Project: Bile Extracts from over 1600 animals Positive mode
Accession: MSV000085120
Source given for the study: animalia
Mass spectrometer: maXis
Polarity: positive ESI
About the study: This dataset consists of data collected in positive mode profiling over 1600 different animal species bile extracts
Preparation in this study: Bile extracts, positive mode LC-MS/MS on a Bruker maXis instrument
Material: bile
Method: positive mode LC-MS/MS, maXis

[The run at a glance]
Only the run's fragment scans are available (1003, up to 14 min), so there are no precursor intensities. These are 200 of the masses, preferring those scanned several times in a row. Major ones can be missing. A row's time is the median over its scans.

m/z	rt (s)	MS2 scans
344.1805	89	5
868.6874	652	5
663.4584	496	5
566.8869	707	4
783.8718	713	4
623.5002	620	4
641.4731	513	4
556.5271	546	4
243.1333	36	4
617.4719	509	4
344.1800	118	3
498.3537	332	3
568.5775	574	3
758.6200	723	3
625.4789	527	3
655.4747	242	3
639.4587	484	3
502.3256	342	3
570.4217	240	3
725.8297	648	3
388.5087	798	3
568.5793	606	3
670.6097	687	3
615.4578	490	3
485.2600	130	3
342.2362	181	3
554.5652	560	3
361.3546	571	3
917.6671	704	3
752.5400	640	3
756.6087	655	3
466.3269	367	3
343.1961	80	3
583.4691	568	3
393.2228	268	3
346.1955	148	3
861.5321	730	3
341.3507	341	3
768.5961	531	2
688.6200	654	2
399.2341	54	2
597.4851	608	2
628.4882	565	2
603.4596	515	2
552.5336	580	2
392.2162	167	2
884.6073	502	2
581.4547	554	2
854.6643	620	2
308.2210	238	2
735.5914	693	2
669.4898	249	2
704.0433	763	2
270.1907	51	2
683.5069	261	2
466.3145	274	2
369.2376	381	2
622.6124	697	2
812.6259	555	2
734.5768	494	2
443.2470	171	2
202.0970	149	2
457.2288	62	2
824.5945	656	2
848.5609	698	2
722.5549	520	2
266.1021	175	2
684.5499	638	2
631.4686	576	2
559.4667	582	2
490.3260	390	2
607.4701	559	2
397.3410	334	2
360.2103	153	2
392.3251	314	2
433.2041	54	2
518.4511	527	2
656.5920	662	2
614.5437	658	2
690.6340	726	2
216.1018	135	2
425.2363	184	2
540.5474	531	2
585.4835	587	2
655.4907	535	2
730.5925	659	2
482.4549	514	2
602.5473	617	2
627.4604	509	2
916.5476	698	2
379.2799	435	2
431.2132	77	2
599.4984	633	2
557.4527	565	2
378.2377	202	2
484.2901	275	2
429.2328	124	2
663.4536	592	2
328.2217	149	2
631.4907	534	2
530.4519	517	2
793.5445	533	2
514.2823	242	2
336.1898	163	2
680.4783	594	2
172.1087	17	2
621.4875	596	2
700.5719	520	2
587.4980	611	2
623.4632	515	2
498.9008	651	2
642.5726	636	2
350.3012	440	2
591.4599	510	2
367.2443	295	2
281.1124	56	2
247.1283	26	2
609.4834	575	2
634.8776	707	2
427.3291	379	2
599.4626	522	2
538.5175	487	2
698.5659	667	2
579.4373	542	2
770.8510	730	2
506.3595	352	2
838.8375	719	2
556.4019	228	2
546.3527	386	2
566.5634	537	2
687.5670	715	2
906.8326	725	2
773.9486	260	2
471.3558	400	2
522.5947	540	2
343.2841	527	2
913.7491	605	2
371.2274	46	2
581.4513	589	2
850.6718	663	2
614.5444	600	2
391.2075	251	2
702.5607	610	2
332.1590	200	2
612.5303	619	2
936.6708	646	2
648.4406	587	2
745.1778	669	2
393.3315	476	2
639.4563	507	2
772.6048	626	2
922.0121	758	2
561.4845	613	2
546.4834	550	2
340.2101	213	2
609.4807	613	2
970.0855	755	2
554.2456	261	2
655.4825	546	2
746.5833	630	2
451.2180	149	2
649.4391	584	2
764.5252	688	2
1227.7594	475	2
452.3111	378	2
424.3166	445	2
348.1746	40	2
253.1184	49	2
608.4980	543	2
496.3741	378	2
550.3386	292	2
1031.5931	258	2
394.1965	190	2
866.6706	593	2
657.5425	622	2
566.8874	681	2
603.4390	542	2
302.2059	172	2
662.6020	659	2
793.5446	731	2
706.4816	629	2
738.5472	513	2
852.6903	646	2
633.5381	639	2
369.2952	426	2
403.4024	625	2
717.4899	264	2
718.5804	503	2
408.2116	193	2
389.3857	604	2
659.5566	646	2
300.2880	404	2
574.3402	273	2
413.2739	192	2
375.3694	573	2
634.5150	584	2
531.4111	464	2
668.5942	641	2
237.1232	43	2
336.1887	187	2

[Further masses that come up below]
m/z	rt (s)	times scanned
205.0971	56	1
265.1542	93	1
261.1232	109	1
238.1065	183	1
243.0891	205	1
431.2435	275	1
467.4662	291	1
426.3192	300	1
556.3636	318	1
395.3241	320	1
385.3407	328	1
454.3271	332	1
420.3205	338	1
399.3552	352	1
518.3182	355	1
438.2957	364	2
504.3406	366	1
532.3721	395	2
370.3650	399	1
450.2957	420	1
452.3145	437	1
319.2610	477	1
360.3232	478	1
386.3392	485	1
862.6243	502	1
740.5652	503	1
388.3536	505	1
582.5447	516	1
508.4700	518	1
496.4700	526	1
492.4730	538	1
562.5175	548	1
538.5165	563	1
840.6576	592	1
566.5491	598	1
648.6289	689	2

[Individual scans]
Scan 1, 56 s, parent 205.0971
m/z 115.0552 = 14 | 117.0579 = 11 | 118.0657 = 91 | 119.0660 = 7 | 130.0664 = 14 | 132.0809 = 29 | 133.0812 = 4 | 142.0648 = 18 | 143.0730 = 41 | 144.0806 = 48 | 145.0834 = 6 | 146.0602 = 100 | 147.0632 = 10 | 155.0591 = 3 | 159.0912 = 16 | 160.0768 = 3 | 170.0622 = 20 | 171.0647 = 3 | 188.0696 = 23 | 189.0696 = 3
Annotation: [M+H]+, C11H12N2O2, NC(Cc1c[nH]c2ccccc12)C(=O)O, Tryptophan [level 2] Isomers are not excluded. Compound class: Organoheterocyclic compounds / Indoles and derivatives.
Peaks: m/z 188.0696 C11H10NO2+ (loss of NH3); m/z 159.0912 C10H11N2+ tryptophan immonium; m/z 146.0602 C9H8NO+ (loss of C2H5NO); m/z 144.0806 C10H10N+ (loss of CH3NO2); m/z 142.0648 C10H8N+ (loss of CH5NO2); m/z 132.0809 C9H10N+ from *Cc1c[nH]c2ccccc12; m/z 130.0664 C9H8N+ indolylmethyl (quinolinium); m/z 118.0657 C8H8N+ from *c1c[nH]c2ccccc12; m/z 115.0552 C9H7+ (loss of C2H6N2O2)

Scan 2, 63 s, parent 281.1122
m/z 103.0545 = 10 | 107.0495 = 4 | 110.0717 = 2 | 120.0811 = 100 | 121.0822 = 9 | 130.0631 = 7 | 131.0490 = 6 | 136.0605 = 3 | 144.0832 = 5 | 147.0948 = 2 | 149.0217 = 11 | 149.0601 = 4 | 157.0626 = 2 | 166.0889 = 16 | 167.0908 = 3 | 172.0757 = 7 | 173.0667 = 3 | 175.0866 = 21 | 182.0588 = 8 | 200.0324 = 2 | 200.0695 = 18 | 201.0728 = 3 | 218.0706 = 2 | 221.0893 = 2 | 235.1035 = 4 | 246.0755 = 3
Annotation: Tentative: Asp-Phe (C13H16N2O5, [M+H]+), NC(CC(=O)O)C(O)=NC(Cc1ccccc1)C(=O)O, or a close isomer.
Peaks: m/z 246.0755 C13H12NO4+ (loss of H2O + NH3); m/z 221.0893 C11H13N2O3+ (loss of C2H4O2); m/z 200.0695 C12H10NO2+; m/z 182.0588 C12H8NO+; m/z 175.0866 C10H11N2O+; m/z 172.0757 C11H10NO+; m/z 149.0601 C9H9O2+; m/z 131.0490 C9H7O+; m/z 120.0811 C8H10N+; m/z 103.0545 C8H7+

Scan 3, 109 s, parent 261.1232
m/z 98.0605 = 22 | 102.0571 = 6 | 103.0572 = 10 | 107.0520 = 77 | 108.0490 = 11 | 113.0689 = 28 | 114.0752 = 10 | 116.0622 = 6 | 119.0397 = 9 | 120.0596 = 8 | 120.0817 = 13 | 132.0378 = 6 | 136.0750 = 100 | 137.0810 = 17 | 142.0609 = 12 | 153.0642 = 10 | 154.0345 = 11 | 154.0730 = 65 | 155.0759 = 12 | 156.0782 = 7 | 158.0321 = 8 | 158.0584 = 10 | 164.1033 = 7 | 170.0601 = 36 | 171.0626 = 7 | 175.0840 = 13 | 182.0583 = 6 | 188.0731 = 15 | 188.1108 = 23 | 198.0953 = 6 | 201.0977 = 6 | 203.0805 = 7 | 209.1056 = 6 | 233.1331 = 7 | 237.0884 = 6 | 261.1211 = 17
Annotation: [M+H]+ of C14H16N2O3; a weak lead is cyclo(tyrosyl-prolyl), O=C1NC(Cc2ccc(O)cc2)C(=O)N2CCCC12 or something close to it. Likely class: Carboxylic acids and derivatives.
Peaks: m/z 261.1211 C14H17N2O3+ (precursor); m/z 203.0805 C11H11N2O2+ (loss of C3H6O); m/z 182.0583 C12H8NO+; m/z 170.0601 C11H8NO+ (loss of C3H9NO2); m/z 158.0584 C10H8NO+; m/z 153.0642 C7H9N2O2+; m/z 136.0750 C8H10NO+; m/z 120.0817 C8H10N+; m/z 98.0605 C5H8NO+

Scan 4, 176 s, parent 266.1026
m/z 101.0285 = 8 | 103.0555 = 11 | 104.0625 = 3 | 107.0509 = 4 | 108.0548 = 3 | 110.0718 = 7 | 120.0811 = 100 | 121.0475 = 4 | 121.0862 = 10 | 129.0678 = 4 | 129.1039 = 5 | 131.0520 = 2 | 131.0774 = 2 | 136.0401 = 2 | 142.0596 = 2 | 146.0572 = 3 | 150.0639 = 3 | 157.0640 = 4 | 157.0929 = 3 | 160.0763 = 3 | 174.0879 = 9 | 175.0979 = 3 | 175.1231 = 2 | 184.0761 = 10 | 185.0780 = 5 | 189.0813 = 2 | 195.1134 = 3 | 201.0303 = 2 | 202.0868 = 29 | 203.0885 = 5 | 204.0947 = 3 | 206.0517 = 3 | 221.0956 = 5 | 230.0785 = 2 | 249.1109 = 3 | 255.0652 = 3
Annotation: Tentatively N-succinyl-phenylalanine, O=C(O)CCC(=O)NC(Cc1ccccc1)C(=O)O (C13H15NO5, [M+H]+). Likely class: Carboxylic acids and derivatives.
Peaks: m/z 202.0868 C12H12NO2+ (loss of CH2O2 + H2O); m/z 184.0761 C12H10NO+; m/z 120.0811 C8H10N+; m/z 103.0555 C8H7+
Possible structures for C13H15NO5 [M+H]+ (probability): 0.65 N-succinyl-phenylalanine, O=C(O)CCC(=O)NC(Cc1ccccc1)C(=O)O; 0.35 something else

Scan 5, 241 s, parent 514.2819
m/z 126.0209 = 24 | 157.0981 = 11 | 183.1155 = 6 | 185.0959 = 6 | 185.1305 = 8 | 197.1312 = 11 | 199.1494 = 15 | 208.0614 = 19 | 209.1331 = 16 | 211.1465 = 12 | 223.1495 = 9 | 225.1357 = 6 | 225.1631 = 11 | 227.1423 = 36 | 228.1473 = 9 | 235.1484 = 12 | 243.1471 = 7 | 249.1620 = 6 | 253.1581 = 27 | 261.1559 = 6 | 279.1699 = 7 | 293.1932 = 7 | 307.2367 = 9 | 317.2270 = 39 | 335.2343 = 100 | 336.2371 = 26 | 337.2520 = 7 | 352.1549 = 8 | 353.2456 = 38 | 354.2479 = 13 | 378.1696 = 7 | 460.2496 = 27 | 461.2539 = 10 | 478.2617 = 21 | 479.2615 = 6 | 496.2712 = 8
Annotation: Tentatively 7-oxo-taurodeoxycholate, CC(CCC(=O)NCCS(=O)(=O)O)C1CCC2C3C(=O)CC4CC(O)CCC4(C)C3CC(O)C12C (C26H43NO7S, [M+H]+).
Peaks: m/z 496.2712 C26H42NO6S+ (loss of H2O); m/z 478.2617 C26H40NO5S+ (loss of 2 H2O); m/z 460.2496 C26H38NO4S+ (loss of 3 H2O); m/z 353.2456 C24H33O2+; m/z 352.1549 C18H26NO4S+; m/z 335.2343 C24H31O+; m/z 253.1581 C18H21O+; m/z 249.1620 C19H21+; m/z 235.1484 C18H19+; m/z 227.1423 C16H19O+; m/z 225.1631 C17H21+; m/z 211.1465 C16H19+; m/z 209.1331 C16H17+; m/z 197.1312 C15H17+; m/z 185.1305 C14H17+; m/z 185.0959 C13H13O+; m/z 183.1155 C14H15+; m/z 126.0209 C2H8NO3S+
Possible structures for C26H43NO7S [M+H]+ (probability): 0.69 7-oxo-taurodeoxycholate, CC(CCC(=O)NCCS(=O)(=O)O)C1CCC2C3C(=O)CC4CC(O)CCC4(C)C3CC(O)C12C; 0.31 something else

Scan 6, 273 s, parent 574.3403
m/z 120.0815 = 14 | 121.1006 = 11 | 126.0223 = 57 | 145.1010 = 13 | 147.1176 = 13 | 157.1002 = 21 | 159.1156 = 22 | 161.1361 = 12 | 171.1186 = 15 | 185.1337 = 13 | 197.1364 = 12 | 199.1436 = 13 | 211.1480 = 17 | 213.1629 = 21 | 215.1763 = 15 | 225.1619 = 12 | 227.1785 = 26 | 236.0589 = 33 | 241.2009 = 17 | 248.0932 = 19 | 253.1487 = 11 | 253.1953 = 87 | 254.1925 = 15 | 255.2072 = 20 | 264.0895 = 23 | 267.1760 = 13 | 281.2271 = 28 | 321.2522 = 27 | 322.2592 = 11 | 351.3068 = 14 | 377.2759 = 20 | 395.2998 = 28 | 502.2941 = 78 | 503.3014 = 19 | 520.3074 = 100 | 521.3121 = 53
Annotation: Level 2: C29H51NO8S | [M+H]+ | CC(CCC(O)C(C)C(=O)NCCS(=O)(=O)O)C1CCC2C3C(O)CC4CC(O)CCC4(C)C3CC(O)C12C.
Peaks: m/z 521.3121 C26H49O8S+ (loss of C3H3N); m/z 520.3074 C29H46NO5S+ (loss of 3 H2O); m/z 503.3014 C26H47O7S+ (loss of C3H5NO); m/z 322.2592 C16H36NO5+; m/z 264.0895 C10H18NO5S+; m/z 254.1925 C15H28NS+; m/z 236.0589 C8H14NO5S+; m/z 227.1785 C17H23+; m/z 225.1619 C17H21+; m/z 213.1629 C16H21+; m/z 211.1480 C16H19+; m/z 171.1186 C10H19S+; m/z 161.1361 C9H21S+; m/z 159.1156 C12H15+; m/z 147.1176 C11H15+; m/z 145.1010 C11H13+; m/z 126.0223 C2H8NO3S+

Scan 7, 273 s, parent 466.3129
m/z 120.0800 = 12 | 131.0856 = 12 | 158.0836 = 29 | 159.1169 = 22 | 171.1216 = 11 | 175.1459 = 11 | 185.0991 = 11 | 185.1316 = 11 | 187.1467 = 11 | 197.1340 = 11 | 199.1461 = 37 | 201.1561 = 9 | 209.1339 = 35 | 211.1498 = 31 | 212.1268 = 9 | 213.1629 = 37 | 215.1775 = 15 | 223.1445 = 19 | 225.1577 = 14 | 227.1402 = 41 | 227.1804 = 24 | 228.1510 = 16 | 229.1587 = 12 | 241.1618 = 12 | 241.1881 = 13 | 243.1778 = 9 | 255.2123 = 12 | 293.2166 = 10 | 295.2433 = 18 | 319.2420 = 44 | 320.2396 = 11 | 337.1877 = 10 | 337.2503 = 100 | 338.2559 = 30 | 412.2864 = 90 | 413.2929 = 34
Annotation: Tentative: glycocholic acid (C26H43NO6, [M+H]+), CC(CCC(=O)NCC(=O)O)C1CCC2C3C(O)CC4CC(O)CCC4(C)C3CC(O)C12C, or a close isomer. Ambiguous: glycohyocholic acid (CC(CCC(=O)NCC(=O)O)C1CCC2C3C(O)C(O)C4CC(O)CCC4(C)C3CCC12C) fits too.
Peaks: m/z 412.2864 C26H38NO3+ (loss of 3 H2O); m/z 337.2503 C24H33O+; m/z 319.2420 C24H31+; m/z 229.1587 C16H21O+; m/z 227.1804 C17H23+; m/z 213.1629 C16H21+; m/z 209.1339 C16H17+; m/z 199.1461 C15H19+; m/z 187.1467 C14H19+; m/z 185.1316 C14H17+; m/z 159.1169 C12H15+; m/z 131.0856 C10H11+

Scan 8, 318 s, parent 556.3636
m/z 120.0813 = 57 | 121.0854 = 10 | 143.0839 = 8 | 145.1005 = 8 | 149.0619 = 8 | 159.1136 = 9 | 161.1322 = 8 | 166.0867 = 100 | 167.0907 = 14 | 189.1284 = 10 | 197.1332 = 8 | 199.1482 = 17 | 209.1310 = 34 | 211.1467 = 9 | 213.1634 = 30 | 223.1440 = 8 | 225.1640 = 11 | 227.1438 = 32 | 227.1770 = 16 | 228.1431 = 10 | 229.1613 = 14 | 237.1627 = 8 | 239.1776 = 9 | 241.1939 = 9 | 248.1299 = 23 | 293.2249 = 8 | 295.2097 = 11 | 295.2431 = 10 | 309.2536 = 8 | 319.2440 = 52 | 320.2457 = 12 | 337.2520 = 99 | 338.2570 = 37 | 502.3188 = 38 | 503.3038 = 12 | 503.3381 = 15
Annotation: Formula C33H49NO6, ion [M+H]+. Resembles Phe-CA (CC(CCC(=O)NC(Cc1ccccc1)C(=O)O)C1CCC2C3C(O)CC4CC(O)CCC4(C)C3CC(O)C12C) but not peak for peak; possibly an isomer.
Peaks: m/z 337.2520 C24H33O+; m/z 295.2431 C22H31+; m/z 295.2097 C14H31O6+; m/z 293.2249 C22H29+; m/z 248.1299 C14H18NO3+; m/z 241.1939 C18H25+; m/z 239.1776 C18H23+; m/z 237.1627 C18H21+; m/z 227.1770 C17H23+; m/z 227.1438 C16H19O+; m/z 225.1640 C17H21+; m/z 213.1634 C16H21+; m/z 211.1467 C16H19+; m/z 209.1310 C16H17+; m/z 199.1482 C15H19+; m/z 166.0867 C9H12NO2+; m/z 161.1322 C12H17+; m/z 145.1005 C11H13+; m/z 120.0813 C8H10N+

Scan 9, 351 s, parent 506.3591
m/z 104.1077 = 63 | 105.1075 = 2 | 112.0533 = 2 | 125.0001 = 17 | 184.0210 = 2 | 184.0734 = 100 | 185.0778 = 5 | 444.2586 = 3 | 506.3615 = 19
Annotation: Likely the lipid LPC O-18:2 (C26H52NO6P, [M+H]+).
Peaks: m/z 506.3615 C26H53NO6P+ (precursor); m/z 125.0001 C2H6O4P+; m/z 104.1077 C5H14NO+

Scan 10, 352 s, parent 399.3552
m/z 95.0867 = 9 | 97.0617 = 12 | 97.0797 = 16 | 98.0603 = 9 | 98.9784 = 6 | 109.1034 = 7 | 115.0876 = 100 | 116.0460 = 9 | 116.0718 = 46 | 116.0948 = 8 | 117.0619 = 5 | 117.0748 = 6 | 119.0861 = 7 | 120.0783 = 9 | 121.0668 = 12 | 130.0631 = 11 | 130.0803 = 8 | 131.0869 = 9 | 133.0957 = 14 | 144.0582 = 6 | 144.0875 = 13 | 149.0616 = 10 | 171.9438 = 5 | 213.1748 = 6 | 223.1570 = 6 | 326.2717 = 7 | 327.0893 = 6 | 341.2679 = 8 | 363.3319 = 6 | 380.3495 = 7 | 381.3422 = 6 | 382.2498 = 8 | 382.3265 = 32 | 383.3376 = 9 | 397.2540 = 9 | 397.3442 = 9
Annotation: [M+H]+ of C23H46N2O3; a weak lead is 5-amino-2-(octadecanoylamino)pentanoic acid, CCCCCCCCCCCCCCCCCC(=O)NC(CCCN)C(=O)O or something close to it. Likely class: Carboxylic acids and derivatives.
Peaks: m/z 133.0957 C5H13N2O2+; m/z 119.0861 C9H11+; m/z 116.0718 C5H10NO2+; m/z 115.0876 C5H11N2O+; m/z 98.0603 C5H8NO+; m/z 95.0867 C7H11+
Possible structures for C23H46N2O3 [M+H]+ (probability): 0.37 5-amino-2-(octadecanoylamino)pentanoic acid, CCCCCCCCCCCCCCCCCC(=O)NC(CCCN)C(=O)O; 0.63 something else

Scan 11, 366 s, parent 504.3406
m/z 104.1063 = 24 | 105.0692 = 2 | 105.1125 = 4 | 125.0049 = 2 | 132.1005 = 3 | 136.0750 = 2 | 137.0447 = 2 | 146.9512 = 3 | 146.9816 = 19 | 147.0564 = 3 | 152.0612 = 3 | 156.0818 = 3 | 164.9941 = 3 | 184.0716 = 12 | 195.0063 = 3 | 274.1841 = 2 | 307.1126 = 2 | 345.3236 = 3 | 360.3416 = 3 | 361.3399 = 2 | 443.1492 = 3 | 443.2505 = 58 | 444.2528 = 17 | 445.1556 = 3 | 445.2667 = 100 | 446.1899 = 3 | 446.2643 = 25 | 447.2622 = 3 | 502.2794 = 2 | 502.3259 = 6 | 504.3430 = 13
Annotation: A weak lead: LPC O-16:0, C24H52NO6P, [M+Na]+.
Peaks: m/z 504.3430 C24H52NNaO6P+ (precursor); m/z 446.2643 C20H42NNaO6P+ (loss of C4H10); m/z 445.2667 C21H43NaO6P+ (loss of C3H9N); m/z 146.9816 C2H5NaO4P+; m/z 104.1063 C5H14NO+

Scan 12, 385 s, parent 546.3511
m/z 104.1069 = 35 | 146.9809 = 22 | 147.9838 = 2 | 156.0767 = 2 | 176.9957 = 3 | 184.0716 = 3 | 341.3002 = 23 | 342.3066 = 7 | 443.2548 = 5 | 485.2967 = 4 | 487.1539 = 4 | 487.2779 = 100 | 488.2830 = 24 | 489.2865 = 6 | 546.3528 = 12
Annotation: [M+Na]+ of C26H54NO7P. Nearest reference: LPC 18:0; the fit is partial. Class: lysophosphatidylcholine.
Peaks: m/z 546.3528 C26H54NNaO7P+ (precursor); m/z 487.2779 C23H45NaO7P+ (loss of C3H9N); m/z 146.9809 C2H5NaO4P+; m/z 104.1069 C5H14NO+

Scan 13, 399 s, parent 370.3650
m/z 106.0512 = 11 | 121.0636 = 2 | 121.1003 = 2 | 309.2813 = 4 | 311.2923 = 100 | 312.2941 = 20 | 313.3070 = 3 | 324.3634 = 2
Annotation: [M]+ of C23H48NO2; a weak lead is Choline stearate, CCCCCCCCCCCCCCCCCC(=O)OCC[N+](C)(C)C or something close to it. A better scan would help confirm this.
Peaks: m/z 311.2923 C20H39O2+ (loss of C3H9N)

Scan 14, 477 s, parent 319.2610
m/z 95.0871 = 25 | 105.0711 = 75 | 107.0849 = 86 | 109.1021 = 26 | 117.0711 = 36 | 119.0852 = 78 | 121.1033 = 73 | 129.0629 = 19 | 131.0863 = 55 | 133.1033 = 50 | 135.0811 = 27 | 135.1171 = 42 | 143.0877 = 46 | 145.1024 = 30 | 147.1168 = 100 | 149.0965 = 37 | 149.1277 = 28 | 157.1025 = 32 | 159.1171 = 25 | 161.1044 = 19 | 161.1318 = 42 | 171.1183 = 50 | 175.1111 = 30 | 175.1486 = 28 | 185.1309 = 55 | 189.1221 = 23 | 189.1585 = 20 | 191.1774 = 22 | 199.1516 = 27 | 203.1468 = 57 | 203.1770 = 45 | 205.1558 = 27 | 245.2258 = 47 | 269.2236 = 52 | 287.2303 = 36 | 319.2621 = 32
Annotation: A weak lead: FA 20:4 methyl ester, C21H34O2, [M+H]+.
Peaks: m/z 319.2621 C21H35O2+ (precursor); m/z 269.2236 C20H29+; m/z 245.2258 C18H29+ (loss of C3H6O2); m/z 203.1770 C15H23+; m/z 191.1774 C14H23+; m/z 175.1486 C13H19+; m/z 175.1111 C12H15O+; m/z 161.1318 C12H17+; m/z 159.1171 C12H15+; m/z 149.0965 C10H13O+; m/z 147.1168 C11H15+; m/z 145.1024 C11H13+; m/z 135.1171 C10H15+; m/z 135.0811 C9H11O+; m/z 131.0863 C10H11+; m/z 119.0852 C9H11+; m/z 117.0711 C9H9+; m/z 109.1021 C8H13+; m/z 107.0849 C8H11+; m/z 105.0711 C8H9+

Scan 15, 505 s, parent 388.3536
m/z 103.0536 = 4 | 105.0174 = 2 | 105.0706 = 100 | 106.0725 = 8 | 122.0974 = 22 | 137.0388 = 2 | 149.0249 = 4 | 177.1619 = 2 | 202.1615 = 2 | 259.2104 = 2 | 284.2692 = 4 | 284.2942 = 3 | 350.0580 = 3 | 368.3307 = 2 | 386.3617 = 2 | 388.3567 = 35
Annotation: [M+H]+ of C26H45NO; a weak lead is N-(2-phenylethyl)octadecanamide, CCCCCCCCCCCCCCCCCC(=O)NCCc1ccccc1 or something close to it. This structure is predicted, not taken from a compound database. Likely class: Fatty Acyls.
Peaks: m/z 388.3567 C26H46NO+ (precursor); m/z 122.0974 C8H12N+; m/z 105.0706 C8H9+

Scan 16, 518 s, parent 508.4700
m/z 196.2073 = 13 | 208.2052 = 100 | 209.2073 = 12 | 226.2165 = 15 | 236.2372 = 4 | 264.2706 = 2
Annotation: A weak lead: Cer 32:2;O2, C32H61NO3, [M+H]+.
Peaks: m/z 236.2372 C16H30N+; m/z 226.2165 C14H28NO+; m/z 208.2052 C14H26N+; m/z 196.2073 C13H26N+

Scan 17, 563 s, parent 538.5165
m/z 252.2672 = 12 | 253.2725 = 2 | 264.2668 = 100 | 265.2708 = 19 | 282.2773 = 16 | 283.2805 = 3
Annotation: Fragments are those of a ceramide. Mass fits Cer 18:1;O2/16:0, C34H67NO3, as [M+H]+. Double-bond positions are not determined.
Peaks: m/z 282.2773 C18H36NO+; m/z 264.2668 C18H34N+; m/z 252.2672 C17H34N+

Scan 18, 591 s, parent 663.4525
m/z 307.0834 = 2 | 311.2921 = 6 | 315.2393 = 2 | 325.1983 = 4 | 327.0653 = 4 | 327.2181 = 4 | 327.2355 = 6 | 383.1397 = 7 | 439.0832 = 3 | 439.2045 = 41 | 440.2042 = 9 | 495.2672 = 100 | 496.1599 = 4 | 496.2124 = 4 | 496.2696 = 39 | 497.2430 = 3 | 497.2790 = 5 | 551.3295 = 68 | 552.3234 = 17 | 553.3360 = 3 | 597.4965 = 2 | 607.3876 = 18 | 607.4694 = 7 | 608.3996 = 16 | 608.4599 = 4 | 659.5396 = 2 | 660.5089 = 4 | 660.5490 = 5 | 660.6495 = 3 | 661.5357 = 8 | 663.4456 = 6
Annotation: C42H63O4P, [M+H]+: Tris(2,4-di-tert-butylphenyl)phosphate or an isomer (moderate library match). CC(C)(C)c1ccc(OP(=O)(Oc2ccc(C(C)(C)C)cc2C(C)(C)C)Oc2ccc(C(C)(C)C)cc2C(C)(C)C)c(C(C)(C)C)c1.
Peaks: m/z 663.4456 C42H64O4P+ (precursor); m/z 607.3876 C38H56O4P+ (loss of C4H8); m/z 551.3295 C34H48O4P+; m/z 497.2790 C30H42O4P+; m/z 495.2672 C30H40O4P+; m/z 439.2045 C26H32O4P+; m/z 383.1397 C22H24O4P+

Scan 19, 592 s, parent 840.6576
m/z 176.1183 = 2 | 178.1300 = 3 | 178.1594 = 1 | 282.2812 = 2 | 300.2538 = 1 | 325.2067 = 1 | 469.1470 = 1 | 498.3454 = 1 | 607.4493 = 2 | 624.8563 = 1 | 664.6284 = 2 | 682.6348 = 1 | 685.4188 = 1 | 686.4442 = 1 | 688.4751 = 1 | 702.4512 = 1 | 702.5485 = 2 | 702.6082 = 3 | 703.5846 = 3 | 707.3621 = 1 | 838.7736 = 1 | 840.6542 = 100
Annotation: Likely the lipid HexCer 40:0;O4 (C46H91NO10, [M+Na]+). This ion alone may not settle the call.
Peaks: m/z 840.6542 C46H91NNaO10+ (precursor); m/z 702.6082 C44H80NO5+; m/z 682.6348 C42H84NO5+; m/z 664.6284 C42H82NO4+; m/z 607.4493 C34H64NaO7+; m/z 300.2538 C17H34NO3+; m/z 282.2812 C18H36NO+; m/z 178.1594 C12H20N+

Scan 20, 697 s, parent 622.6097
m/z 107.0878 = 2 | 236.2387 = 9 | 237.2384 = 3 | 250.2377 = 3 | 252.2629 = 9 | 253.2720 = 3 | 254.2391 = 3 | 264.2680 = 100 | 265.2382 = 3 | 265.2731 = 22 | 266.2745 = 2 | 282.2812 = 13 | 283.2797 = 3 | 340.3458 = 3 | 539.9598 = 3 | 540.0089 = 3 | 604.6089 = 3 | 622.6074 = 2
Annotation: Cer 18:1;O2/22:0, C40H79NO3, [M+H]+; ceramide by its class-specific fragments.
Peaks: m/z 622.6074 C40H80NO3+ (precursor); m/z 282.2812 C18H36NO+; m/z 264.2680 C18H34N+; m/z 236.2387 C16H30N+

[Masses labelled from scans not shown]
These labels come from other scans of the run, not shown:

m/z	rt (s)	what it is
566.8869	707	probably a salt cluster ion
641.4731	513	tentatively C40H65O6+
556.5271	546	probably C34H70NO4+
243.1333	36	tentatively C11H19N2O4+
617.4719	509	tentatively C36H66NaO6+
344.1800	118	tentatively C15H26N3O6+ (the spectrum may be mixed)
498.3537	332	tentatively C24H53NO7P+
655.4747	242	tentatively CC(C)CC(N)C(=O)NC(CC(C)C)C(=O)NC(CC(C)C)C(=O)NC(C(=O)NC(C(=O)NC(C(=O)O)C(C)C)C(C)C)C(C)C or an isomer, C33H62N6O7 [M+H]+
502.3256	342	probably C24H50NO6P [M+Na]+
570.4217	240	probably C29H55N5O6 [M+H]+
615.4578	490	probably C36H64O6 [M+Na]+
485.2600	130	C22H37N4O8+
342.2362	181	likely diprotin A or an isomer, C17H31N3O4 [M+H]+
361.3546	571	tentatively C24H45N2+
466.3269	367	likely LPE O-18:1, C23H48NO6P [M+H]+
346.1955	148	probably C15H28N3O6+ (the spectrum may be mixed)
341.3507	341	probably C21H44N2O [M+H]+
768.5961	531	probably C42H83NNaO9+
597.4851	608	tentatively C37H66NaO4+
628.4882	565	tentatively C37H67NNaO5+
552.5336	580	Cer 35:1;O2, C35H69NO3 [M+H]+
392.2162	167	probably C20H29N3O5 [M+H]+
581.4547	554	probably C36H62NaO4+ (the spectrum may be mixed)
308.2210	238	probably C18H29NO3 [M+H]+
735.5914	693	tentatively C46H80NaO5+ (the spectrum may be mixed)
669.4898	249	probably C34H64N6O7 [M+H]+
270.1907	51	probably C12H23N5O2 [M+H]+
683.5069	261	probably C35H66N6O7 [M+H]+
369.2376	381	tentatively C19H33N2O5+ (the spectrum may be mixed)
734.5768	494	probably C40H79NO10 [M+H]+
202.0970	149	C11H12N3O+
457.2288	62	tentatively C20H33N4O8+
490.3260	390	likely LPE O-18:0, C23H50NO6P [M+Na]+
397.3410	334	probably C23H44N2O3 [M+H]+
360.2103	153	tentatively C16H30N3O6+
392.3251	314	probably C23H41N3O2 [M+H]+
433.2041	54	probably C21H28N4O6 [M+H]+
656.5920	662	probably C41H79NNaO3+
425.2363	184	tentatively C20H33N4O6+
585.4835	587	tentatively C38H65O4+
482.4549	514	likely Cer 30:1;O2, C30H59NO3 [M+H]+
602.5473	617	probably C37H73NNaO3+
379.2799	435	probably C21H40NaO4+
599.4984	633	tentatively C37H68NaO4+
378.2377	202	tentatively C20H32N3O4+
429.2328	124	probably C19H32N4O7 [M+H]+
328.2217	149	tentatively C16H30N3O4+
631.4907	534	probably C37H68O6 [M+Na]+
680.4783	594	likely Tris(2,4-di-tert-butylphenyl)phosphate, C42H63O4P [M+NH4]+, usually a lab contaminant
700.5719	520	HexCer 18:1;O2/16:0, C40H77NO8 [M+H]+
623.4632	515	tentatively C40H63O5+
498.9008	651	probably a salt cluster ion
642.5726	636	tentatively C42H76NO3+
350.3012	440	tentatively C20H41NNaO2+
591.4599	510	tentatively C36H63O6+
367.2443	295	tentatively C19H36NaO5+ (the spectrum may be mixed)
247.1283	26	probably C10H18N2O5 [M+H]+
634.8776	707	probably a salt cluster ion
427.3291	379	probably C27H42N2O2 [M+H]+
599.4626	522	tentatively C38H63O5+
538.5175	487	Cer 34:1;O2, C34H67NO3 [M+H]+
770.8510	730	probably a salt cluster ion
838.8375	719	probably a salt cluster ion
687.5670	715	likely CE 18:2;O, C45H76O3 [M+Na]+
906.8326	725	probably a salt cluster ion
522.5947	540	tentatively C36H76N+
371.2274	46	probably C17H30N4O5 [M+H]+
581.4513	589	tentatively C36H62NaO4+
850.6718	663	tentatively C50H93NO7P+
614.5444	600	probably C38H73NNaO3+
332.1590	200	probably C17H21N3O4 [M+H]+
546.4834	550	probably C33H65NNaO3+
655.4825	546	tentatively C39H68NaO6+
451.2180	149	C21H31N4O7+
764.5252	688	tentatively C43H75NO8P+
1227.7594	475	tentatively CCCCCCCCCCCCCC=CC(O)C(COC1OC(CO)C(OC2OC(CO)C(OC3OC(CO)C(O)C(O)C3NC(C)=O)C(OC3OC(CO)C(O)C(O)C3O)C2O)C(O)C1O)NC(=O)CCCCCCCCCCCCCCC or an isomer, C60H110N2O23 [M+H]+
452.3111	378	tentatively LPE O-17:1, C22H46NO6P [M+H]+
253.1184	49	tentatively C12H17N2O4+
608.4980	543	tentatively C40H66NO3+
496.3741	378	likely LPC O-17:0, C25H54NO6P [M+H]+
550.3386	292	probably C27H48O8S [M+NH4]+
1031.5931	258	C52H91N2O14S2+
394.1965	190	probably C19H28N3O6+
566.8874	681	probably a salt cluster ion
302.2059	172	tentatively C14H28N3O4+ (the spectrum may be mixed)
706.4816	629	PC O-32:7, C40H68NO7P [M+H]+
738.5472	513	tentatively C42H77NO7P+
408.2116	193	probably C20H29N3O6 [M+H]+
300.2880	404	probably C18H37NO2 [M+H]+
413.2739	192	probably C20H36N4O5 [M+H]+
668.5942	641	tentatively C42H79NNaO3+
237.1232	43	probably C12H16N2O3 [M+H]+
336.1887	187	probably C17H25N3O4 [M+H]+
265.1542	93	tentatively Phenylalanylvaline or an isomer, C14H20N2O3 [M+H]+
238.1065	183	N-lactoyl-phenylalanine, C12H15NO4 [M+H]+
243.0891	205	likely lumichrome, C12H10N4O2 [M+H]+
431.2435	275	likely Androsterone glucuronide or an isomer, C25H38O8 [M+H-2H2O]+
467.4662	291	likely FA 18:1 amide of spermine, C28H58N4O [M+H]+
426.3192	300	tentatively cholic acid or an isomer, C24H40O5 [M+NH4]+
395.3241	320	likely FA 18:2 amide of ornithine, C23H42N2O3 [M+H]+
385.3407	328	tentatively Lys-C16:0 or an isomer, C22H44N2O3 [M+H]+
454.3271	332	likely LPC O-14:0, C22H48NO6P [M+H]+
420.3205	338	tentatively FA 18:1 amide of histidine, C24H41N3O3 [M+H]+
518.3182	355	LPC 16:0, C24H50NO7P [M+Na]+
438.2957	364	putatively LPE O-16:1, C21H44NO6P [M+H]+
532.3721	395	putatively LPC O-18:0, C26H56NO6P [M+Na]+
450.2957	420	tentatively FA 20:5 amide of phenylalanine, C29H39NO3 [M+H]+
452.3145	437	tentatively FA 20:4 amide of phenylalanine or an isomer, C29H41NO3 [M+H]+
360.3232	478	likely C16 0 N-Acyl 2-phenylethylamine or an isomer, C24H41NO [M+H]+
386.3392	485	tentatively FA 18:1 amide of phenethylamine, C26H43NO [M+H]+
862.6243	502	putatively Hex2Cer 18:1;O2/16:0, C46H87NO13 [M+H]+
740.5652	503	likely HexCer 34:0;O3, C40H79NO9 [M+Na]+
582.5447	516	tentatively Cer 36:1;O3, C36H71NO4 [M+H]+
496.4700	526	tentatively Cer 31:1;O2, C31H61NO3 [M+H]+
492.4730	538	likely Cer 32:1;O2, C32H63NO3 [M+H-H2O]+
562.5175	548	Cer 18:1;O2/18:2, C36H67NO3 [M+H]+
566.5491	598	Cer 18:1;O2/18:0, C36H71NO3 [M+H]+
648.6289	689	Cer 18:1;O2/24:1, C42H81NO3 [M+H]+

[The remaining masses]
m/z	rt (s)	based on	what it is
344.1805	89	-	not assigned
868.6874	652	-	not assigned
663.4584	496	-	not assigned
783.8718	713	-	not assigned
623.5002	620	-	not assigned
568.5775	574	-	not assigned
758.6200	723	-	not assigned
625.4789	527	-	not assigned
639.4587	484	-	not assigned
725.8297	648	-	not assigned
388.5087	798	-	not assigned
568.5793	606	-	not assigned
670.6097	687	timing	probably [M+Na]+ of the molecule that gives 648.6289 (Cer 18:1;O2/24:1)
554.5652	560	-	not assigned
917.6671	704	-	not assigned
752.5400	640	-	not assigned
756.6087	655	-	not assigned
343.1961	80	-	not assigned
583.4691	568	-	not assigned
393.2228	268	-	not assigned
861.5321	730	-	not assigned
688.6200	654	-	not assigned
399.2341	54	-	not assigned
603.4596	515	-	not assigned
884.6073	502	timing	probably [M+Na]+ of the molecule that gives 862.6243 (putatively Hex2Cer 18:1;O2/16:0)
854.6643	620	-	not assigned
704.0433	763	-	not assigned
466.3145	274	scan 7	tentatively glycocholic acid or an isomer, C26H43NO6 [M+H]+
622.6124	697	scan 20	Cer 18:1;O2/22:0, C40H79NO3 [M+H]+
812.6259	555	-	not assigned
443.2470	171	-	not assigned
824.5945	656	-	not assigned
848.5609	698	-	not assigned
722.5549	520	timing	probably [M+Na]+ of the molecule that gives 700.5719 (HexCer 18:1;O2/16:0)
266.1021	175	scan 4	tentatively N-succinyl-phenylalanine, C13H15NO5 [M+H]+
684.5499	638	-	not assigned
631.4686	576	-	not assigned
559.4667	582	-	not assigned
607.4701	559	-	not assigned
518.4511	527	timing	probably [M+Na]+ of the molecule that gives 496.4700 (tentatively Cer 31:1;O2)
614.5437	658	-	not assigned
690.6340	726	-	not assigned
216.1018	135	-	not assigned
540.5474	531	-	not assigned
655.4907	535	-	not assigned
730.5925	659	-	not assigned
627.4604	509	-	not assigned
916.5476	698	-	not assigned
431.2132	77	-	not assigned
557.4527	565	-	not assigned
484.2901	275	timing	probably [M+NH4]+ of the molecule that gives 431.2435 (likely Androsterone glucuronide or an isomer)
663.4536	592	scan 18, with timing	probably [M+H]+ of the molecule that gives 680.4783 (likely Tris(2,4-di-tert-butylphenyl)phosphate), usually a lab contaminant
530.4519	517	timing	probably [M+Na]+ of the molecule that gives 508.4700 (tentatively Cer 32:2;O2)
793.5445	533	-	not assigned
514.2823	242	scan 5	tentatively 7-oxo-taurodeoxycholate, C26H43NO7S [M+H]+
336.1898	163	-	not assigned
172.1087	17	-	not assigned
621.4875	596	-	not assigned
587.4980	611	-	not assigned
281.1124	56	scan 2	tentatively Asp-Phe or an isomer, C13H16N2O5 [M+H]+
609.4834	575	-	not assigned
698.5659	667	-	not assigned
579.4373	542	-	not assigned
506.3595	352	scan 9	likely LPC O-18:2, C26H52NO6P [M+H]+
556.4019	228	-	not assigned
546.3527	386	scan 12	tentatively LPC 18:0 or an isomer, C26H54NO7P [M+Na]+
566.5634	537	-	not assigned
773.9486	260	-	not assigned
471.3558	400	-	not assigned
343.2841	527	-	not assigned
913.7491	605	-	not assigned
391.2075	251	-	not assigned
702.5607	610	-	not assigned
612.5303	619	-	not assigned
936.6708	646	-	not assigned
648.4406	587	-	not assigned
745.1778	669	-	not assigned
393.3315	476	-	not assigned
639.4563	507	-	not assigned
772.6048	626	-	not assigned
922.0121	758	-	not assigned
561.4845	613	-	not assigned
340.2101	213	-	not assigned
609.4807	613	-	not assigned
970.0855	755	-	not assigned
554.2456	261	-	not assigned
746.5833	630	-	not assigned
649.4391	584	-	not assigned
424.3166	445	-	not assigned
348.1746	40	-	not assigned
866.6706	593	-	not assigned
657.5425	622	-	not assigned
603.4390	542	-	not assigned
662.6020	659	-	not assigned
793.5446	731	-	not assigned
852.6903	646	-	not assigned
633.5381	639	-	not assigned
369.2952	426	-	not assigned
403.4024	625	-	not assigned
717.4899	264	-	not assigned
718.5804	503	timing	probably [M+H]+ of the molecule that gives 740.5652 (likely HexCer 34:0;O3)
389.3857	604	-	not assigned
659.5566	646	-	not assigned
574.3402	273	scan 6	putatively CC(CCC(O)C(C)C(=O)NCCS(=O)(=O)O)C1CCC2C3C(O)CC4CC(O)CCC4(C)C3CC(O)C12C, C29H51NO8S [M+H]+
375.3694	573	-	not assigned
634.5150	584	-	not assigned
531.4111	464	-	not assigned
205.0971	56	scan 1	putatively Tryptophan, C11H12N2O2 [M+H]+
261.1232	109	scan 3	tentatively cyclo(tyrosyl-prolyl) or an isomer, C14H16N2O3 [M+H]+
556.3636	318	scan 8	tentatively Phe-CA or an isomer, C33H49NO6 [M+H]+
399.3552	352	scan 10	tentatively 5-amino-2-(octadecanoylamino)pentanoic acid or an isomer, C23H46N2O3 [M+H]+
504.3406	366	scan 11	tentatively LPC O-16:0, C24H52NO6P [M+Na]+
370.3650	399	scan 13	tentatively Choline stearate or an isomer, C23H48NO2 [M]+
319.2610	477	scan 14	tentatively FA 20:4 methyl ester, C21H34O2 [M+H]+
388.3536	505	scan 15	tentatively N-(2-phenylethyl)octadecanamide or an isomer, C26H45NO [M+H]+
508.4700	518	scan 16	tentatively Cer 32:2;O2, C32H61NO3 [M+H]+
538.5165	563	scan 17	Cer 18:1;O2/16:0, C34H67NO3 [M+H]+
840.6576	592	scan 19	likely HexCer 40:0;O4, C46H91NO10 [M+Na]+

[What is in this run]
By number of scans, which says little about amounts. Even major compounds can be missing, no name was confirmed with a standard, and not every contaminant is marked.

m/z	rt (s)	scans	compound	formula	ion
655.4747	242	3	tentatively CC(C)CC(N)C(=O)NC(CC(C)C)C(=O)NC(CC(C)C)C(=O)NC(C(=O)NC(C(=O)NC(C(=O)O)C(C)C)C(C)C)C(C)C or an isomer	C33H62N6O7	[M+H]+
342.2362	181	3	likely diprotin A or an isomer	C17H31N3O4	[M+H]+
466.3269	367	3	likely LPE O-18:1	C23H48NO6P	[M+H]+
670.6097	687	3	Cer 18:1;O2/24:1	C42H81NO3	probably [M+Na]+
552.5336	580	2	Cer 35:1;O2	C35H69NO3	[M+H]+
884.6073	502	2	putatively Hex2Cer 18:1;O2/16:0	C46H87NO13	probably [M+Na]+
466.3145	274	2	tentatively glycocholic acid or an isomer	C26H43NO6	[M+H]+
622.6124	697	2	Cer 18:1;O2/22:0	C40H79NO3	[M+H]+
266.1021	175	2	tentatively N-succinyl-phenylalanine	C13H15NO5	[M+H]+
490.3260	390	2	likely LPE O-18:0	C23H50NO6P	[M+Na]+
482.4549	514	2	likely Cer 30:1;O2	C30H59NO3	[M+H]+
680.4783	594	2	likely Tris(2,4-di-tert-butylphenyl)phosphate, usually a lab contaminant	C42H63O4P	[M+NH4]+
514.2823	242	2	tentatively 7-oxo-taurodeoxycholate	C26H43NO7S	[M+H]+
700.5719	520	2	HexCer 18:1;O2/16:0	C40H77NO8	[M+H]+
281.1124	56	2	tentatively Asp-Phe or an isomer	C13H16N2O5	[M+H]+
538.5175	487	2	Cer 34:1;O2	C34H67NO3	[M+H]+
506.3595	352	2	likely LPC O-18:2	C26H52NO6P	[M+H]+
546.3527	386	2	tentatively LPC 18:0 or an isomer	C26H54NO7P	[M+Na]+
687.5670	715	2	likely CE 18:2;O	C45H76O3	[M+Na]+
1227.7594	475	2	tentatively CCCCCCCCCCCCCC=CC(O)C(COC1OC(CO)C(OC2OC(CO)C(OC3OC(CO)C(O)C(O)C3NC(C)=O)C(OC3OC(CO)C(O)C(O)C3O)C2O)C(O)C1O)NC(=O)CCCCCCCCCCCCCCC or an isomer	C60H110N2O23	[M+H]+
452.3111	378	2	tentatively LPE O-17:1	C22H46NO6P	[M+H]+
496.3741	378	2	likely LPC O-17:0	C25H54NO6P	[M+H]+
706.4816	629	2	PC O-32:7	C40H68NO7P	[M+H]+
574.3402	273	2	putatively CC(CCC(O)C(C)C(=O)NCCS(=O)(=O)O)C1CCC2C3C(O)CC4CC(O)CCC4(C)C3CC(O)C12C	C29H51NO8S	[M+H]+
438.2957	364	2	putatively LPE O-16:1	C21H44NO6P	[M+H]+
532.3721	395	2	putatively LPC O-18:0	C26H56NO6P	[M+Na]+
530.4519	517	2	tentatively Cer 32:2;O2	C32H61NO3	probably [M+Na]+
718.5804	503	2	likely HexCer 34:0;O3	C40H79NO9	probably [M+H]+
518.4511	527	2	tentatively Cer 31:1;O2	C31H61NO3	probably [M+Na]+
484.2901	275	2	likely Androsterone glucuronide or an isomer	C25H38O8	probably [M+NH4]+
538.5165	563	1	Cer 18:1;O2/16:0	C34H67NO3	[M+H]+
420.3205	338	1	tentatively FA 18:1 amide of histidine	C24H41N3O3	[M+H]+
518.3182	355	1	LPC 16:0	C24H50NO7P	[M+Na]+
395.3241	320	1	likely FA 18:2 amide of ornithine	C23H42N2O3	[M+H]+
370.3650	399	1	tentatively Choline stearate or an isomer	C23H48NO2	[M]+
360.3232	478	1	likely C16 0 N-Acyl 2-phenylethylamine or an isomer	C24H41NO	[M+H]+
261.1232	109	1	tentatively cyclo(tyrosyl-prolyl) or an isomer	C14H16N2O3	[M+H]+
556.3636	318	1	tentatively Phe-CA or an isomer	C33H49NO6	[M+H]+
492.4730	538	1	likely Cer 32:1;O2	C32H63NO3	[M+H-H2O]+
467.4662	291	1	likely FA 18:1 amide of spermine	C28H58N4O	[M+H]+
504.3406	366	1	tentatively LPC O-16:0	C24H52NO6P	[M+Na]+
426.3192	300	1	tentatively cholic acid or an isomer	C24H40O5	[M+NH4]+
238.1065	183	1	N-lactoyl-phenylalanine	C12H15NO4	[M+H]+
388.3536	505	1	tentatively N-(2-phenylethyl)octadecanamide or an isomer	C26H45NO	[M+H]+
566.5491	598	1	Cer 18:1;O2/18:0	C36H71NO3	[M+H]+
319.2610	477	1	tentatively FA 20:4 methyl ester	C21H34O2	[M+H]+
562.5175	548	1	Cer 18:1;O2/18:2	C36H67NO3	[M+H]+
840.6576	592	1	likely HexCer 40:0;O4	C46H91NO10	[M+Na]+
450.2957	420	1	tentatively FA 20:5 amide of phenylalanine	C29H39NO3	[M+H]+
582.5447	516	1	tentatively Cer 36:1;O3	C36H71NO4	[M+H]+
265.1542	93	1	tentatively Phenylalanylvaline or an isomer	C14H20N2O3	[M+H]+
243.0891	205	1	likely lumichrome	C12H10N4O2	[M+H]+
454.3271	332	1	likely LPC O-14:0	C22H48NO6P	[M+H]+
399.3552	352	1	tentatively 5-amino-2-(octadecanoylamino)pentanoic acid or an isomer	C23H46N2O3	[M+H]+
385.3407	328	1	tentatively Lys-C16:0 or an isomer	C22H44N2O3	[M+H]+
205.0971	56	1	putatively Tryptophan	C11H12N2O2	[M+H]+
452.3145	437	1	tentatively FA 20:4 amide of phenylalanine or an isomer	C29H41NO3	[M+H]+
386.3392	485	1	tentatively FA 18:1 amide of phenethylamine	C26H43NO	[M+H]+